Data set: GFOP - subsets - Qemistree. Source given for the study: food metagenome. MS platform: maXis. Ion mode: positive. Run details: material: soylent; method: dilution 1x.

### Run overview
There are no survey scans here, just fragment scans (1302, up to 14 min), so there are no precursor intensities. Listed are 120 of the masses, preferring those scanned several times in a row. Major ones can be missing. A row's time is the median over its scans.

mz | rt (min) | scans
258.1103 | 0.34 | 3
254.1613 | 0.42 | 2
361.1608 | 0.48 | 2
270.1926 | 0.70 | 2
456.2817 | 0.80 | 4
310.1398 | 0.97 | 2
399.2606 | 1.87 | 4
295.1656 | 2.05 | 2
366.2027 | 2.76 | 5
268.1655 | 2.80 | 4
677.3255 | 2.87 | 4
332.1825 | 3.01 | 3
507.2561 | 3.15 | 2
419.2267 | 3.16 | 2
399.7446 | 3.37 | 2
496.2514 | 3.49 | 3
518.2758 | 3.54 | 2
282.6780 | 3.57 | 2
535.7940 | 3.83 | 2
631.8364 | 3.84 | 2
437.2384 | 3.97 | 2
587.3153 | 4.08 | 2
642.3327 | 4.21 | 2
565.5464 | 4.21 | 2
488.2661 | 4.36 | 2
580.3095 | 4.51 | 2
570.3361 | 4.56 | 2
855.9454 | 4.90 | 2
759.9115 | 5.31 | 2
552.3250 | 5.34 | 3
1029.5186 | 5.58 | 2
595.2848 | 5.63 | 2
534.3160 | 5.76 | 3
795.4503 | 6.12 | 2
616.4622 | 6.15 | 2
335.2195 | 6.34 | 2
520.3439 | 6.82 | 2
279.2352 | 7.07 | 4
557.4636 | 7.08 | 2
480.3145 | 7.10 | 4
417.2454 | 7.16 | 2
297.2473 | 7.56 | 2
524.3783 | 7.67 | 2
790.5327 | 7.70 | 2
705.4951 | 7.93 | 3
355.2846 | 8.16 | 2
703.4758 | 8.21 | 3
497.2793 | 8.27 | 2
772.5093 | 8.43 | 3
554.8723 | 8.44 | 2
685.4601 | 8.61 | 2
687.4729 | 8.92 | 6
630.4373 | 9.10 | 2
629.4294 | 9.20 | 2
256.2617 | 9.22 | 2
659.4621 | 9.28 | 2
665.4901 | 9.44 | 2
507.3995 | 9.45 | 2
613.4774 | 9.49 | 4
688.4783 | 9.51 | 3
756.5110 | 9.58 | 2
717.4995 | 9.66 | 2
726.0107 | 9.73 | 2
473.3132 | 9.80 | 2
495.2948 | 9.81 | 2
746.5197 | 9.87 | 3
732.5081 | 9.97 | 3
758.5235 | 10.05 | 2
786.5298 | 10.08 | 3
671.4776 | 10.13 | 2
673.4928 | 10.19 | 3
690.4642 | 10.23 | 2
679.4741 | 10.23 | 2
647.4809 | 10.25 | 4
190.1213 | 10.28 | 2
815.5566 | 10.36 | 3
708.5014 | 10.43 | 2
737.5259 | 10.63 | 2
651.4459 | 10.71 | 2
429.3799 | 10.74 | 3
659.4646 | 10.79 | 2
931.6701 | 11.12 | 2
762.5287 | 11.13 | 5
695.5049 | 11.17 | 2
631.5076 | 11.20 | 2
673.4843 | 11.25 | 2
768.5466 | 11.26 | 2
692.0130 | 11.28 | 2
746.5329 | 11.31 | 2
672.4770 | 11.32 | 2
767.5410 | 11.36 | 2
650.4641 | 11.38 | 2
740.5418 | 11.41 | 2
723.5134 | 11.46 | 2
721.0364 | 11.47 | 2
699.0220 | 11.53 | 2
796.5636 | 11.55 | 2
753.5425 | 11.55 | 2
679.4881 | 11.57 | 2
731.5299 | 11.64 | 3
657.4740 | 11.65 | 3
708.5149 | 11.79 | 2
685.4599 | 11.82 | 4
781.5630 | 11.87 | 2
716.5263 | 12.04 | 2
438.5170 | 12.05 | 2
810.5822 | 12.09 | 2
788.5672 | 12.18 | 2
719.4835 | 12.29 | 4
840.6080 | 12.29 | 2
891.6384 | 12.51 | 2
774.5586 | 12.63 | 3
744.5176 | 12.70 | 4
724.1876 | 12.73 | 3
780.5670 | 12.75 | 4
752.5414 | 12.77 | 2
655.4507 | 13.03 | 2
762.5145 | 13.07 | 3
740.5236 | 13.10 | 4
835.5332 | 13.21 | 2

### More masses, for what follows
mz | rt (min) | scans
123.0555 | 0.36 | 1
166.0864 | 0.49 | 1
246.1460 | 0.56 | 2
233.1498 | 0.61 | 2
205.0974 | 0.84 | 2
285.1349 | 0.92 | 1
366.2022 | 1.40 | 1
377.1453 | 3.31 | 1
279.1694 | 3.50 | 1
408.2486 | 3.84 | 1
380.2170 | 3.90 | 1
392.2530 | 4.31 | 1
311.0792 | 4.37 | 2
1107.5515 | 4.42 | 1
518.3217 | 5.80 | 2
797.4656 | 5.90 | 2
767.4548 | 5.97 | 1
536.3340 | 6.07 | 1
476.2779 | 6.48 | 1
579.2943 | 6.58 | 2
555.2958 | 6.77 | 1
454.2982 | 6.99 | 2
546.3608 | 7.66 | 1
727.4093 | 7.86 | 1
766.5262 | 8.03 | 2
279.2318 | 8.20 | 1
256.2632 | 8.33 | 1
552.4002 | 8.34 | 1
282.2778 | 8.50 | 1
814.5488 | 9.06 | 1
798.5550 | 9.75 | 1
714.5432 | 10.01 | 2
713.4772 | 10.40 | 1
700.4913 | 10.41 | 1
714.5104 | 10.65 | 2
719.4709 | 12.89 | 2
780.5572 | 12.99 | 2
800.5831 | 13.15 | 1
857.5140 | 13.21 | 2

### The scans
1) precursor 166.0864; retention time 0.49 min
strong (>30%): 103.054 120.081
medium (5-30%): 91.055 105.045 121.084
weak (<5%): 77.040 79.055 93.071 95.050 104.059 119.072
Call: [M+H]+, C9H11NO2, C(N)(Cc1ccccc1)C(=O)O, Phenylalanine [level 2]. Belongs to Organic acids and derivatives > Carboxylic acids and derivatives.
Peak formulas, by exact mass:
- m/z 120.081 C8H10N+ phenylalanine immonium
- m/z 103.054 C8H7+ (CH5NO2 lost)
- m/z 95.050 C6H7O+ (C3H5NO lost)
- m/z 93.071 C7H9+ (piece *Cc1ccccc1)
- m/z 91.055 C7H7+ benzyl/tropylium
- m/z 79.055 C6H7+ (piece *c1ccccc1)

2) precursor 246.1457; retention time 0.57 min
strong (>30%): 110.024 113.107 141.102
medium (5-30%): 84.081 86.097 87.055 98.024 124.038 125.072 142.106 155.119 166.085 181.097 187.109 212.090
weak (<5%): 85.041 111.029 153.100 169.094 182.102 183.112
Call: Tentatively Asn-Leu, CC(C)CC(NC(=O)C(N)CC(N)=O)C(=O)O or a related isomer (C10H19N3O4, [M+H]+). (p = 0.64). Class: Carboxylic acids and derivatives.
Peak formulas, by exact mass:
- m/z 187.109 C8H15N2O3+ (C2H5NO lost)
- m/z 181.097 C9H13N2O2+
- m/z 166.085 C9H12NO2+
- m/z 155.119 C8H15N2O+ (C2H5NO3 lost)
- m/z 141.102 C7H13N2O+
- m/z 125.072 C6H9N2O+
- m/z 124.038 C6H6NO2+
- m/z 113.107 C6H13N2+
- m/z 110.024 C5H4NO2+
- m/z 98.024 C4H4NO2+
- m/z 87.055 C3H7N2O+
- m/z 86.097 C5H12N+
- m/z 84.081 C5H10N+

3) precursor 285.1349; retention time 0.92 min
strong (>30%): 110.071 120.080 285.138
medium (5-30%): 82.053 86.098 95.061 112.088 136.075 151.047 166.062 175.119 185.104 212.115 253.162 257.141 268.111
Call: Tentatively CYCLO(-HIS-PHE), O=C1NC(Cc2cnc[nH]2)C(=O)NC1Cc1ccccc1 or a related isomer (C15H16N4O2, [M+H]+). (p = 0.69). Class: Carboxylic acids and derivatives.
Peak formulas, by exact mass:
- m/z 285.138 C15H17N4O2+ (precursor)
- m/z 268.111 C15H14N3O2+ (NH3 lost)
- m/z 257.141 C14H17N4O+ (CO lost)
- m/z 185.104 C7H13N4O2+
- m/z 166.062 C7H8N3O2+
- m/z 136.075 C8H10NO+
- m/z 120.080 C8H10N+
- m/z 110.071 C5H8N3+
- m/z 95.061 C5H7N2+
- m/z 86.098 C5H12N+

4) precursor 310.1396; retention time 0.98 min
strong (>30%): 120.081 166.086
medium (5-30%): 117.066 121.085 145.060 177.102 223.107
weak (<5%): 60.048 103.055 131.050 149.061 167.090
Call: Likely Ser-Gly-Phe, NC(CO)C(=O)NCC(=O)NC(Cc1ccccc1)C(=O)O or a close isomer (C14H19N3O5, [M+H]+). (p = 0.75).
Peak formulas, by exact mass:
- m/z 223.107 C11H15N2O3+ (C3H5NO2 lost)
- m/z 177.102 C10H13N2O+
- m/z 166.086 C9H12NO2+
- m/z 145.060 C5H9N2O3+
- m/z 120.081 C8H10N+
- m/z 117.066 C4H9N2O2+

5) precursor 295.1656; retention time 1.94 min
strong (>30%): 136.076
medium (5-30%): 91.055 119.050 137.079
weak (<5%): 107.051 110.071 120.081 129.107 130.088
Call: H-Tyr-Leu-OH, C15H22N2O4, [M+H]+, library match (level 2). SMILES C(=O)(NC(CC(C)C)C(=O)O)C(N)Cc1ccc(O)cc1 Alternative with the same formula: H-Tyr-Ile-OH (CCC(C)C(NC(=O)C(N)Cc1ccc(O)cc1)C(=O)O). Compound class: Organic acids and derivatives / Carboxylic acids and derivatives.
Peak formulas, by exact mass:
- m/z 136.076 C8H10NO+
- m/z 130.088 C6H12NO2+
- m/z 119.050 C8H7O+
- m/z 91.055 C7H7+

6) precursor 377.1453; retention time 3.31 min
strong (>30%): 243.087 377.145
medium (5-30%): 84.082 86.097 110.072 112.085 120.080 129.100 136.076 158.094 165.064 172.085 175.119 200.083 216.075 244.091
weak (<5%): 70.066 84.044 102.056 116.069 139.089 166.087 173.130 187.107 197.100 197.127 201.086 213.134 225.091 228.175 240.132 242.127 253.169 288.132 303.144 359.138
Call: Tentatively Riboflavin, Cc1cc2nc3c(=O)[nH]c(=O)nc-3n(CC(O)C(O)C(O)CO)c2cc1C (C17H20N4O6, [M+H]+). (p = 0.70). Class: Pteridines and derivatives.
Peak formulas, by exact mass:
- m/z 377.145 C17H21N4O6+ (precursor)
- m/z 359.138 C17H19N4O5+ (H2O lost)
- m/z 225.091 C15H13O2+
- m/z 216.075 C11H10N3O2+
- m/z 175.119 C6H15N4O2+
- m/z 172.085 C10H10N3+
- m/z 165.064 C8H9N2O2+
- m/z 136.076 C8H10NO+
- m/z 120.080 C8H10N+
- m/z 112.085 C5H10N3+
- m/z 110.072 C5H8N3+
- m/z 102.056 C4H8NO2+
- m/z 86.097 C5H12N+
- m/z 84.082 C5H10N+
Ranked candidates for C17H20N4O6 [M+H]+:
- Riboflavin, Cc1cc2nc3c(=O)[nH]c(=O)nc-3n(CC(O)C(O)C(O)CO)c2cc1C 0.70
- Cc1cc2nc(-c3nnco3)c(=O)n(CC(O)C(O)C(O)CO)c2cc1C 0.08
- Cc1cccc2c1nc1c(=O)n(C)c(=O)nc-1n2CC(O)C(O)C(O)CO 0.06
- Cc1cc2nc3[nH]c(=O)n(CC(O)C(O)C(O)CO)c(=O)c3nc2cc1C 0.04
- Cc1ccc2c(nc3c(=O)[nH]c(=O)nc-3n2CC(O)C(O)C(O)CO)c1C 0.03
- none of these 0.09

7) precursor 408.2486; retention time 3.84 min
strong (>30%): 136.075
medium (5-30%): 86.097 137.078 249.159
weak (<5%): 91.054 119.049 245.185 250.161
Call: Tentatively Tyr-Leu-Ile, CCC(C)C(NC(=O)C(CC(C)C)NC(=O)C(N)Cc1ccc(O)cc1)C(=O)O or a related isomer (C21H33N3O5, [M+H]+). (p = 0.52).
Peak formulas, by exact mass:
- m/z 249.159 C14H21N2O2+
- m/z 136.075 C8H10NO+
- m/z 86.097 C5H12N+
Ranked candidates for C21H33N3O5 [M+H]+:
- Tyr-Leu-Leu, CC(C)CC(NC(=O)C(CC(C)C)NC(=O)C(N)Cc1ccc(O)cc1)C(=O)O 0.04
- Tyr-Leu-Ile, CCC(C)C(NC(=O)C(CC(C)C)NC(=O)C(N)Cc1ccc(O)cc1)C(=O)O 0.04
- Neurotensin 11-13, CCC(C)C(NC(=O)C(N)Cc1ccc(O)cc1)C(=O)NC(CC(C)C)C(=O)O 0.03
- Leu-Tyr-Ile, CCC(C)C(NC(=O)C(Cc1ccc(O)cc1)NC(=O)C(N)CC(C)C)C(=O)O 0.03
- none of these 0.86

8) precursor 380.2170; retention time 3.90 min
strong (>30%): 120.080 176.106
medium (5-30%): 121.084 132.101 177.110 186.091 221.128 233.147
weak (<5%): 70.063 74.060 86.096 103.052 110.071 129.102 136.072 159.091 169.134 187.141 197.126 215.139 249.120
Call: Tentatively Phe-Leu-Thr, CC(C)CC(NC(=O)C(N)Cc1ccccc1)C(=O)NC(C(=O)O)C(C)O or a related isomer (C19H29N3O5, [M+H]+). (p = 0.52).
Peak formulas, by exact mass:
- m/z 233.147 C10H21N2O4+
- m/z 221.128 C12H17N2O2+
- m/z 215.139 C10H19N2O3+
- m/z 186.091 C12H12NO+
- m/z 176.106 C11H14NO+
- m/z 132.101 C6H14NO2+
- m/z 120.080 C8H10N+
- m/z 110.071 C5H8N3+
- m/z 86.096 C5H12N+

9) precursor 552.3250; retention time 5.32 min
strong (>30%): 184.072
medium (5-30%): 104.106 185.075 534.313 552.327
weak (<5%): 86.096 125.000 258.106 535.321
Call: A weak lead: LPC 18:2;O2, C26H50NO9P, [M+H]+. (p = 0.89).
Peak formulas, by exact mass:
- m/z 552.327 C26H51NO9P+ (precursor)
- m/z 534.313 C26H49NO8P+ (H2O lost)
- m/z 184.072 C5H15NO4P+
- m/z 104.106 C5H14NO+

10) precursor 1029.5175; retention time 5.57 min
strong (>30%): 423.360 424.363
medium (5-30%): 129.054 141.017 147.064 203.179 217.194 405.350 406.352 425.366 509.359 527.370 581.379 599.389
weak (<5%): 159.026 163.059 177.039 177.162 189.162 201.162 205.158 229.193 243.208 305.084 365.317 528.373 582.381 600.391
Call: Pisumsaponin I, CC1OC(OC2C(OC3C(OC4CCC5(C)C(CCC6(C)C5CC=C5C7CC(C)(C)CC(OC(=O)CC(=O)O)C7(C)CCC56C)C4(C)CO)OC(C(=O)O)C(O)C3O)OC(CO)C(O)C2O)C(O)C(O)C1O or a close isomer (C51H80O21, [M+H]+). (p = 0.92). Class: Prenol lipids.
Peak formulas, by exact mass:
- m/z 599.389 C36H55O7+
- m/z 581.379 C36H53O6+
- m/z 509.359 C33H49O4+
- m/z 423.360 C30H47O+
- m/z 405.350 C30H45+
- m/z 365.317 C27H41+
- m/z 217.194 C16H25+
- m/z 203.179 C15H23+
- m/z 189.162 C14H21+
- m/z 163.059 C6H11O5+
- m/z 147.064 C6H11O4+
- m/z 141.017 C6H5O4+
- m/z 129.054 C6H9O3+

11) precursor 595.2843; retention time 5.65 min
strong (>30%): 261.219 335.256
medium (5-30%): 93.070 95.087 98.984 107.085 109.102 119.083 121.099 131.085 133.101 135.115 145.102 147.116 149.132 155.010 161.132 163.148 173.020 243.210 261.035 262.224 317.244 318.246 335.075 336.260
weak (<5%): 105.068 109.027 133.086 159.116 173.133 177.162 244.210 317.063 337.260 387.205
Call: Probably LPI 18:3, C27H47O12P, as [M+H]+. (p = 0.88).
Peak formulas, by exact mass:
- m/z 387.205 C19H31O8+
- m/z 335.256 C21H35O3+
- m/z 335.075 C9H20O11P+
- m/z 317.244 C21H33O2+
- m/z 261.219 C18H29O+
- m/z 243.210 C18H27+
- m/z 173.133 C13H17+
- m/z 173.020 C3H10O6P+
- m/z 163.148 C12H19+
- m/z 161.132 C12H17+
- m/z 155.010 C3H8O5P+
- m/z 149.132 C11H17+
- m/z 147.116 C11H15+
- m/z 145.102 C11H13+
- m/z 135.115 C10H15+
- m/z 133.101 C10H13+
- m/z 131.085 C10H11+
- m/z 109.102 C8H13+
- m/z 107.085 C8H11+
- m/z 98.984 H4O4P+
- m/z 95.087 C7H11+
- m/z 93.070 C7H9+

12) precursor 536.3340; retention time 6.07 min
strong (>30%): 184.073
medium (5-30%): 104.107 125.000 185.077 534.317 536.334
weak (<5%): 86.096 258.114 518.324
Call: A weak lead: LPC 18:2;O, C26H50NO8P, [M+H]+. (p = 0.93).
Peak formulas, by exact mass:
- m/z 536.334 C26H51NO8P+ (precursor)
- m/z 184.073 C5H15NO4P+
- m/z 125.000 C2H6O4P+
- m/z 104.107 C5H14NO+
- m/z 86.096 C5H12N+

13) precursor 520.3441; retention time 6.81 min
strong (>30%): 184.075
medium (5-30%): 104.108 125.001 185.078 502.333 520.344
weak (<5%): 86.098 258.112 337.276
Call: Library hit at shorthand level: LPC 18:2 | C26H50NO7P | [M+H]+. Class: lysophosphatidylcholine.
Peak formulas, by exact mass:
- m/z 520.344 C26H51NO7P+ (precursor)
- m/z 502.333 C26H49NO6P+ (H2O lost)
- m/z 125.001 C2H6O4P+
- m/z 104.108 C5H14NO+
- m/z 86.098 C5H12N+

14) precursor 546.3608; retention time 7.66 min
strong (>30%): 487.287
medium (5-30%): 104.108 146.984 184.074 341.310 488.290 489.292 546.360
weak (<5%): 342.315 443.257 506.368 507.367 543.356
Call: A weak lead: LPC 18:0, C26H54NO7P, [M+Na]+. Some main peaks are unassigned, so the spectrum may be mixed.

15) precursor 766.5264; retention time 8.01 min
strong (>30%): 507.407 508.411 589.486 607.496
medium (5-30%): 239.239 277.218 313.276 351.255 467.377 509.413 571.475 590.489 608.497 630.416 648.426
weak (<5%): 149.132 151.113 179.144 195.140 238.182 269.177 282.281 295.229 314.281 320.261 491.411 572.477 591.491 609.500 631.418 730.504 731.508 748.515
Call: A weak lead: PE 34:1;O3, C39H76NO11P, [M+H]+. (p = 0.58).
Peak formulas, by exact mass:
- m/z 730.504 C39H73NO9P+ (2 H2O lost)
- m/z 607.496 C37H67O6+
- m/z 589.486 C37H65O5+
- m/z 571.475 C37H63O4+
- m/z 507.407 C31H55O5+
- m/z 467.377 C28H51O5+
- m/z 351.255 C21H35O4+
- m/z 313.276 C19H37O3+
- m/z 277.218 C18H29O2+
- m/z 239.239 C16H31O+
- m/z 149.132 C11H17+

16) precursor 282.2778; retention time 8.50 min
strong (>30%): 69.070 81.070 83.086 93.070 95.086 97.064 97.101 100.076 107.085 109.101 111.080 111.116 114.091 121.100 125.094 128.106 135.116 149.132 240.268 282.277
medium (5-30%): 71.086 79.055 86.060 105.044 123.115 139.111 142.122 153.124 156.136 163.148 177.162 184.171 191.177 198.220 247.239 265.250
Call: Level 3: C18H35NO | [M+H]+ | FA 18:1 amide or isomer. Belongs to fatty acid amide.
Peak formulas, by exact mass:
- m/z 282.277 C18H36NO+ (precursor)
- m/z 265.250 C18H33O+ (NH3 lost)
- m/z 247.239 C18H31+ (H2O + NH3 lost)
- m/z 240.268 C16H34N+ (C2H2O lost)
- m/z 149.132 C11H17+
- m/z 142.122 C8H16NO+
- m/z 139.111 C9H15O+
- m/z 135.116 C10H15+
- m/z 128.106 C7H14NO+
- m/z 125.094 C8H13O+
- m/z 121.100 C9H13+
- m/z 114.091 C6H12NO+
- m/z 111.116 C8H15+
- m/z 109.101 C8H13+
- m/z 107.085 C8H11+
- m/z 100.076 C5H10NO+
- m/z 97.101 C7H13+
- m/z 95.086 C7H11+
- m/z 93.070 C7H9+
- m/z 86.060 C4H8NO+
- m/z 83.086 C6H11+
- m/z 81.070 C6H9+
- m/z 79.055 C6H7+
- m/z 71.086 C5H11+
- m/z 69.070 C5H9+

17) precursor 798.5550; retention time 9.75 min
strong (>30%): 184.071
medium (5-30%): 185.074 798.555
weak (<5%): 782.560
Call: [M+H]+ of PC 36:4;O, C44H80NO9P. (p = 0.97).
Peak formulas, by exact mass:
- m/z 184.071 C5H15NO4P+

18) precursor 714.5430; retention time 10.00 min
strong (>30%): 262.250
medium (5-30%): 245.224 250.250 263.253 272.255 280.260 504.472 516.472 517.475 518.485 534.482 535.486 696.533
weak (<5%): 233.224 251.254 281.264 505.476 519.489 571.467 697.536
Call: A weak lead: HexCer 34:2;O3, C40H75NO9, [M+H]+. (p = 0.53).
Peak formulas, by exact mass:
- m/z 696.533 C40H74NO8+ (H2O lost)
- m/z 516.472 C34H62NO2+
- m/z 504.472 C33H62NO2+
- m/z 280.260 C18H34NO+
- m/z 262.250 C18H32N+
- m/z 250.250 C17H32N+
- m/z 245.224 C18H29+

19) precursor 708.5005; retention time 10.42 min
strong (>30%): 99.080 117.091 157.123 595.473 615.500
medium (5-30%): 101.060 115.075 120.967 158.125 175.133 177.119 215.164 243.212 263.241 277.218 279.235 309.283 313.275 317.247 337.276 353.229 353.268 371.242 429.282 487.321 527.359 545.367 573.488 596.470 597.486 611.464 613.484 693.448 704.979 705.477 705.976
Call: A weak lead: LPC 32:6, C40H70NO7P, [M+H]+. A better scan would help confirm this. (p = 0.62).
Peak formulas, by exact mass:
- m/z 573.488 C37H65O4+
- m/z 487.321 C26H48O6P+
- m/z 353.268 C21H37O4+
- m/z 337.276 C21H37O3+
- m/z 317.247 C21H33O2+
- m/z 313.275 C19H37O3+
- m/z 279.235 C18H31O2+
- m/z 277.218 C18H29O2+
- m/z 243.212 C18H27+
- m/z 215.164 C12H23O3+
- m/z 175.133 C9H19O3+
- m/z 157.123 C9H17O2+
- m/z 120.967 C2H2O4P+
- m/z 117.091 C6H13O2+
- m/z 115.075 C6H11O2+
- m/z 101.060 C5H9O2+
- m/z 99.080 C6H11O+

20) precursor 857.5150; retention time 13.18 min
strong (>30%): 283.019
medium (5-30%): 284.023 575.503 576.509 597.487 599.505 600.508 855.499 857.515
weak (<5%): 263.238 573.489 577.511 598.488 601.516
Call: [M+Na]+ of PI 34:2, C43H79O13P. (p = 0.98)

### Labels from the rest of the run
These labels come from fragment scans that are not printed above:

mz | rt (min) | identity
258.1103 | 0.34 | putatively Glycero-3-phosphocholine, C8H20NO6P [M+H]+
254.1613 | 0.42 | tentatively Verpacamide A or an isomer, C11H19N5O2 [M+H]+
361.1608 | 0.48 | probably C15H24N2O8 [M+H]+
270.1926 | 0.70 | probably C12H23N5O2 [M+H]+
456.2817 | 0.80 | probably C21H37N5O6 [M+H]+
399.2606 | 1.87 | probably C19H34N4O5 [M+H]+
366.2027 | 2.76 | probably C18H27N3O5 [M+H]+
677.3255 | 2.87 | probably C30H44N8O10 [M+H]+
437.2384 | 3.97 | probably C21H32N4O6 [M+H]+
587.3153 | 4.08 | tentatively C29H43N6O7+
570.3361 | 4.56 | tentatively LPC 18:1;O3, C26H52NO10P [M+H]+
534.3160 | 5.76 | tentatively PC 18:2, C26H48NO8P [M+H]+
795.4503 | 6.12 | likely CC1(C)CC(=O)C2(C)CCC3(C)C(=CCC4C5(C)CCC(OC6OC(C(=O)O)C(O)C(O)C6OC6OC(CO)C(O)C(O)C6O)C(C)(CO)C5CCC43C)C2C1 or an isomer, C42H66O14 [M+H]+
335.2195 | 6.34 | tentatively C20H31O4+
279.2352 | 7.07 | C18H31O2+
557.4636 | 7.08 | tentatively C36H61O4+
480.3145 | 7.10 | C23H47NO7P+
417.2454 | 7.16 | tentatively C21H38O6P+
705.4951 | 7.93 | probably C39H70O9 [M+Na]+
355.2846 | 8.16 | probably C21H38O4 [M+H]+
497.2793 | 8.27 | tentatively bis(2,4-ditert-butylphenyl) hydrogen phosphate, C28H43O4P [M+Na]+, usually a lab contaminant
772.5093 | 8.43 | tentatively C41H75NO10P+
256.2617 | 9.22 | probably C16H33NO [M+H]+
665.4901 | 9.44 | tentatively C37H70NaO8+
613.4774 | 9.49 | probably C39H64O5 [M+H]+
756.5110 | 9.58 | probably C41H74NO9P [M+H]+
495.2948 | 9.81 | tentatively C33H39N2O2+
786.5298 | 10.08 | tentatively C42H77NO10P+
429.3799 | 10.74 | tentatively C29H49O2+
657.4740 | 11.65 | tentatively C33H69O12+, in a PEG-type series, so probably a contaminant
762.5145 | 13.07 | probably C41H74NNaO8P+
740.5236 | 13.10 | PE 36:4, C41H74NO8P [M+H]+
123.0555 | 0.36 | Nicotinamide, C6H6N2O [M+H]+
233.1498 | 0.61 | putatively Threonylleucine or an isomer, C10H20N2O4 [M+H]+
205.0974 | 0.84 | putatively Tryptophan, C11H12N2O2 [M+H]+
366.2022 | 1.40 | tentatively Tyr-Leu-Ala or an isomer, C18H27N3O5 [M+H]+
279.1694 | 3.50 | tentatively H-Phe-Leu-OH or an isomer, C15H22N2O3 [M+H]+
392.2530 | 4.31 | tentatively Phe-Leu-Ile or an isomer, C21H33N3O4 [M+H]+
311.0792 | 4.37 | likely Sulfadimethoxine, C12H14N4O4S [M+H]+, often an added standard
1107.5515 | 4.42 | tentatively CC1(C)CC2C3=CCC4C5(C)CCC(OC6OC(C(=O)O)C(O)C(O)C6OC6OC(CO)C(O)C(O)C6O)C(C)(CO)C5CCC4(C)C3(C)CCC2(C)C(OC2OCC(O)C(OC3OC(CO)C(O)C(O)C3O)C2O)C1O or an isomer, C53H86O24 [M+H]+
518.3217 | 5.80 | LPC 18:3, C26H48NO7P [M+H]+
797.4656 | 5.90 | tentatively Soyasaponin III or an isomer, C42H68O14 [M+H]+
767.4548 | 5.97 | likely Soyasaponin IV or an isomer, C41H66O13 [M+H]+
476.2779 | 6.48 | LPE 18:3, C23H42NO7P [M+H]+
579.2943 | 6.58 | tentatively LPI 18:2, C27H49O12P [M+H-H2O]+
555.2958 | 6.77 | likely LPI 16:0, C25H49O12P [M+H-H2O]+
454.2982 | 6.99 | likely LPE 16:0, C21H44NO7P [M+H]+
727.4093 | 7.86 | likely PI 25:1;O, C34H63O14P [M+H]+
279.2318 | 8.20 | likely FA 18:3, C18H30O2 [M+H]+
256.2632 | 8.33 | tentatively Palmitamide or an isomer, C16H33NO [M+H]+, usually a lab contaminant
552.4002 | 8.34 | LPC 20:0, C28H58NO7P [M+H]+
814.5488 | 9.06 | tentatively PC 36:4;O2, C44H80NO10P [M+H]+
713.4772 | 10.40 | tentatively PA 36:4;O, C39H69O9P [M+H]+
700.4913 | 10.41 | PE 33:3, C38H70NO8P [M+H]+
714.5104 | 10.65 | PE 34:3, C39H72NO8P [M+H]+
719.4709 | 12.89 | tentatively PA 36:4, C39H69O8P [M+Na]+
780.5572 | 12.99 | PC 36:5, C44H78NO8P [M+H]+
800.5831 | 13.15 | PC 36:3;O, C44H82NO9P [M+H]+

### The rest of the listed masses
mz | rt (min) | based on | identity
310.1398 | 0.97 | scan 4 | likely Ser-Gly-Phe or an isomer, C14H19N3O5 [M+H]+
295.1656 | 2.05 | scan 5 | putatively H-Tyr-Leu-OH or an isomer, C15H22N2O4 [M+H]+
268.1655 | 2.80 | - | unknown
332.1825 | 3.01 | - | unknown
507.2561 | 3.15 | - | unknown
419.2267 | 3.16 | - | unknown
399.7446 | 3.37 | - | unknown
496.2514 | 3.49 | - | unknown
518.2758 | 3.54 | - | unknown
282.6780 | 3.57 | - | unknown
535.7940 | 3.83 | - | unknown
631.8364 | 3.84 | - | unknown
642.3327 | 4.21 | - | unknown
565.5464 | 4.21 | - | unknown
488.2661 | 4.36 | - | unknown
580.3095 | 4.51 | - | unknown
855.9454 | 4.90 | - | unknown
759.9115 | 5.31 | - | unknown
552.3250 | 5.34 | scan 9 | tentatively LPC 18:2;O2, C26H50NO9P [M+H]+
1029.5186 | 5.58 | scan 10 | Pisumsaponin I or an isomer, C51H80O21 [M+H]+
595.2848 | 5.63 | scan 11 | likely LPI 18:3, C27H47O12P [M+H]+
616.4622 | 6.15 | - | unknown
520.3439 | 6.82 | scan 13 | putatively LPC 18:2, C26H50NO7P [M+H]+
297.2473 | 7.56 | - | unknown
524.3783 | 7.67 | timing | probably [M+H]+ of the molecule that gives 546.3608 (tentatively LPC 18:0)
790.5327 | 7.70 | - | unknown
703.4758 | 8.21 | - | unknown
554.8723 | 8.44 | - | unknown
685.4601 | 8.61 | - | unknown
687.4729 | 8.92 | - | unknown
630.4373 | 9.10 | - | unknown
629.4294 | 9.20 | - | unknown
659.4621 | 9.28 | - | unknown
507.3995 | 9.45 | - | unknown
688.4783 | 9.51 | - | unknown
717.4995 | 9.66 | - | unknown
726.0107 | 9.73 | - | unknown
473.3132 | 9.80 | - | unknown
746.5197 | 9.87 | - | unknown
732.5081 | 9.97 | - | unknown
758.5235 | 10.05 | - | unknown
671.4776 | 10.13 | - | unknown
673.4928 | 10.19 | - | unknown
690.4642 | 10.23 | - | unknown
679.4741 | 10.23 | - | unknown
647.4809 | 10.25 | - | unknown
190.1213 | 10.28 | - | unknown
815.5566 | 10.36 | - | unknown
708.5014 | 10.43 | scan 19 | tentatively LPC 32:6, C40H70NO7P [M+H]+
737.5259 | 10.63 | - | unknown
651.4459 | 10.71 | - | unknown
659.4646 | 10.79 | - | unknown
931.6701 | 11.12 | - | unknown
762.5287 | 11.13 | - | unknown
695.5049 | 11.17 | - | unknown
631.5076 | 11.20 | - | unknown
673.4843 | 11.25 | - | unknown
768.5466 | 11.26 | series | likely an ethoxylated polymer, one of a series with steps of C2H4O
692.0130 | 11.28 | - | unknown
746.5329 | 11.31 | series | likely an ethoxylated polymer, one of a series with steps of C2H4O
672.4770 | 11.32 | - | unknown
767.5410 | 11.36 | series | likely an ethoxylated polymer, one of a series with steps of C2H4O
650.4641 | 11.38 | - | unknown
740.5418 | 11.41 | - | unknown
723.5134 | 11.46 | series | likely an ethoxylated polymer, one of a series with steps of C2H4O
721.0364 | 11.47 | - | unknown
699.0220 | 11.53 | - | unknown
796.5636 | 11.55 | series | likely an ethoxylated polymer, one of a series with steps of C2H4O
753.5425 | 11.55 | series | likely an ethoxylated polymer, one of a series with steps of C2H4O
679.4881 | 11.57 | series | likely an ethoxylated polymer, one of a series with steps of C2H4O
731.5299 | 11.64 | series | likely an ethoxylated polymer, one of a series with steps of C2H4O
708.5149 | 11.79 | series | likely an ethoxylated polymer, one of a series with steps of C2H4O
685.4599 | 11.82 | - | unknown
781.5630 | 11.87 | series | likely an ethoxylated polymer, one of a series with steps of C2H4O
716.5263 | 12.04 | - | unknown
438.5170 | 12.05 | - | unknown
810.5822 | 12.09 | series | likely an ethoxylated polymer, one of a series with steps of C2H4O
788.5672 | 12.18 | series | likely an ethoxylated polymer, one of a series with steps of C2H4O
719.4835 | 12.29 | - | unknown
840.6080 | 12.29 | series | likely an ethoxylated polymer, one of a series with steps of C2H4O
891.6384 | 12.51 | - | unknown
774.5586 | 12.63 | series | likely an ethoxylated polymer, one of a series with steps of C2H4O
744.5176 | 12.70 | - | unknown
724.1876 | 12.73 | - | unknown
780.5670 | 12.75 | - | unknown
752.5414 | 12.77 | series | likely an ethoxylated polymer, one of a series with steps of C2H4O
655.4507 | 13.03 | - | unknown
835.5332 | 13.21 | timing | probably [M+H]+ of the molecule that gives 857.5140 (PI 34:2)
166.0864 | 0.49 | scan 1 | putatively Phenylalanine, C9H11NO2 [M+H]+
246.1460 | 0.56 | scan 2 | tentatively Asn-Leu or an isomer, C10H19N3O4 [M+H]+
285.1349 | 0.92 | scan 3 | tentatively CYCLO(-HIS-PHE) or an isomer, C15H16N4O2 [M+H]+
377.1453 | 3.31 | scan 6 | tentatively Riboflavin, C17H20N4O6 [M+H]+
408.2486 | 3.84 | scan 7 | tentatively Tyr-Leu-Ile or an isomer, C21H33N3O5 [M+H]+
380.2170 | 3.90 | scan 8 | tentatively Phe-Leu-Thr or an isomer, C19H29N3O5 [M+H]+
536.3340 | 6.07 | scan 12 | tentatively LPC 18:2;O, C26H50NO8P [M+H]+
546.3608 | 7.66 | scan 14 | tentatively LPC 18:0, C26H54NO7P [M+Na]+ (the spectrum may be mixed)
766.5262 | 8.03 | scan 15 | tentatively PE 34:1;O3, C39H76NO11P [M+H]+
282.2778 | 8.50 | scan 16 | tentatively FA 18:1 amide or an isomer, C18H35NO [M+H]+, usually a lab contaminant
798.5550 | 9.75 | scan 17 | PC 36:4;O, C44H80NO9P [M+H]+
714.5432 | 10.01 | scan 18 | tentatively HexCer 34:2;O3, C40H75NO9 [M+H]+
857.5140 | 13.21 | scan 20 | PI 34:2, C43H79O13P [M+Na]+

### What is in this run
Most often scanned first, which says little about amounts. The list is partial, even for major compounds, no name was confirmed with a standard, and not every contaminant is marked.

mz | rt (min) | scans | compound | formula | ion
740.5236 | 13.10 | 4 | PE 36:4 | C41H74NO8P | [M+H]+
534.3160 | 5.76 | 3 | tentatively PC 18:2 | C26H48NO8P | [M+H]+
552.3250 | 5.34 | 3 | tentatively LPC 18:2;O2 | C26H50NO9P | [M+H]+
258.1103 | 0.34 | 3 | putatively Glycero-3-phosphocholine | C8H20NO6P | [M+H]+
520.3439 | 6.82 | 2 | putatively LPC 18:2 | C26H50NO7P | [M+H]+
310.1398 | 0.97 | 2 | likely Ser-Gly-Phe or an isomer | C14H19N3O5 | [M+H]+
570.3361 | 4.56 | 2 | tentatively LPC 18:1;O3 | C26H52NO10P | [M+H]+
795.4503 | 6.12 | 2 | likely CC1(C)CC(=O)C2(C)CCC3(C)C(=CCC4C5(C)CCC(OC6OC(C(=O)O)C(O)C(O)C6OC6OC(CO)C(O)C(O)C6O)C(C)(CO)C5CCC43C)C2C1 or an isomer | C42H66O14 | [M+H]+
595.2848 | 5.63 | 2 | likely LPI 18:3 | C27H47O12P | [M+H]+
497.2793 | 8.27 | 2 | tentatively bis(2,4-ditert-butylphenyl) hydrogen phosphate, usually a lab contaminant | C28H43O4P | [M+Na]+
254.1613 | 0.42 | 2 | tentatively Verpacamide A or an isomer | C11H19N5O2 | [M+H]+
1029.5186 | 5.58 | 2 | Pisumsaponin I or an isomer | C51H80O21 | [M+H]+
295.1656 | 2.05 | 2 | putatively H-Tyr-Leu-OH or an isomer | C15H22N2O4 | [M+H]+
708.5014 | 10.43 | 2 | tentatively LPC 32:6 | C40H70NO7P | [M+H]+
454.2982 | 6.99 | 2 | likely LPE 16:0 | C21H44NO7P | [M+H]+
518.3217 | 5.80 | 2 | LPC 18:3 | C26H48NO7P | [M+H]+
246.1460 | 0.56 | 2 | tentatively Asn-Leu or an isomer | C10H19N3O4 | [M+H]+
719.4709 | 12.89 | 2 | tentatively PA 36:4 | C39H69O8P | [M+Na]+
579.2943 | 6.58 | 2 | tentatively LPI 18:2 | C27H49O12P | [M+H-H2O]+
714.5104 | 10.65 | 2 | PE 34:3 | C39H72NO8P | [M+H]+
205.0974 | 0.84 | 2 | putatively Tryptophan | C11H12N2O2 | [M+H]+
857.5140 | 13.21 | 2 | PI 34:2 | C43H79O13P | [M+Na]+
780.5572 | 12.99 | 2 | PC 36:5 | C44H78NO8P | [M+H]+
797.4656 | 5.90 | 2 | tentatively Soyasaponin III or an isomer | C42H68O14 | [M+H]+
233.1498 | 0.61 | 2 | putatively Threonylleucine or an isomer | C10H20N2O4 | [M+H]+
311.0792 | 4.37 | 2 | likely Sulfadimethoxine, often an added standard | C12H14N4O4S | [M+H]+
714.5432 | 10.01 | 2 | tentatively HexCer 34:2;O3 | C40H75NO9 | [M+H]+
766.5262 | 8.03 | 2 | tentatively PE 34:1;O3 | C39H76NO11P | [M+H]+
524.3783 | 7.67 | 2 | tentatively LPC 18:0 (the spectrum may be mixed) | C26H54NO7P | probably [M+H]+
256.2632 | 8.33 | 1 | tentatively Palmitamide or an isomer, usually a lab contaminant | C16H33NO | [M+H]+
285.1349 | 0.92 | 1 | tentatively CYCLO(-HIS-PHE) or an isomer | C15H16N4O2 | [M+H]+
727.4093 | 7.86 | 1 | likely PI 25:1;O | C34H63O14P | [M+H]+
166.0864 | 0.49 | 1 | putatively Phenylalanine | C9H11NO2 | [M+H]+
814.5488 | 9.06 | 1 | tentatively PC 36:4;O2 | C44H80NO10P | [M+H]+
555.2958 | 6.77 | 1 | likely LPI 16:0 | C25H49O12P | [M+H-H2O]+
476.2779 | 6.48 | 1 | LPE 18:3 | C23H42NO7P | [M+H]+
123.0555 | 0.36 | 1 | Nicotinamide | C6H6N2O | [M+H]+
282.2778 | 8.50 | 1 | tentatively FA 18:1 amide or an isomer, usually a lab contaminant | C18H35NO | [M+H]+
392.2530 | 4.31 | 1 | tentatively Phe-Leu-Ile or an isomer | C21H33N3O4 | [M+H]+
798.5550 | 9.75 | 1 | PC 36:4;O | C44H80NO9P | [M+H]+
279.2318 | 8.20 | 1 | likely FA 18:3 | C18H30O2 | [M+H]+
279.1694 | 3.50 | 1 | tentatively H-Phe-Leu-OH or an isomer | C15H22N2O3 | [M+H]+
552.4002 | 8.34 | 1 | LPC 20:0 | C28H58NO7P | [M+H]+
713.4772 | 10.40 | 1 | tentatively PA 36:4;O | C39H69O9P | [M+H]+
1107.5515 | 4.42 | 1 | tentatively CC1(C)CC2C3=CCC4C5(C)CCC(OC6OC(C(=O)O)C(O)C(O)C6OC6OC(CO)C(O)C(O)C6O)C(C)(CO)C5CCC4(C)C3(C)CCC2(C)C(OC2OCC(O)C(OC3OC(CO)C(O)C(O)C3O)C2O)C1O or an isomer | C53H86O24 | [M+H]+
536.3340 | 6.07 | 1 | tentatively LPC 18:2;O | C26H50NO8P | [M+H]+
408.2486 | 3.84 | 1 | tentatively Tyr-Leu-Ile or an isomer | C21H33N3O5 | [M+H]+
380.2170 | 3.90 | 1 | tentatively Phe-Leu-Thr or an isomer | C19H29N3O5 | [M+H]+
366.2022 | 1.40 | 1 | tentatively Tyr-Leu-Ala or an isomer | C18H27N3O5 | [M+H]+
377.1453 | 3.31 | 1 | tentatively Riboflavin | C17H20N4O6 | [M+H]+
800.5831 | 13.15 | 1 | PC 36:3;O | C44H82NO9P | [M+H]+
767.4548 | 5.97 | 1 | likely Soyasaponin IV or an isomer | C41H66O13 | [M+H]+
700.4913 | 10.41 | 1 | PE 33:3 | C38H70NO8P | [M+H]+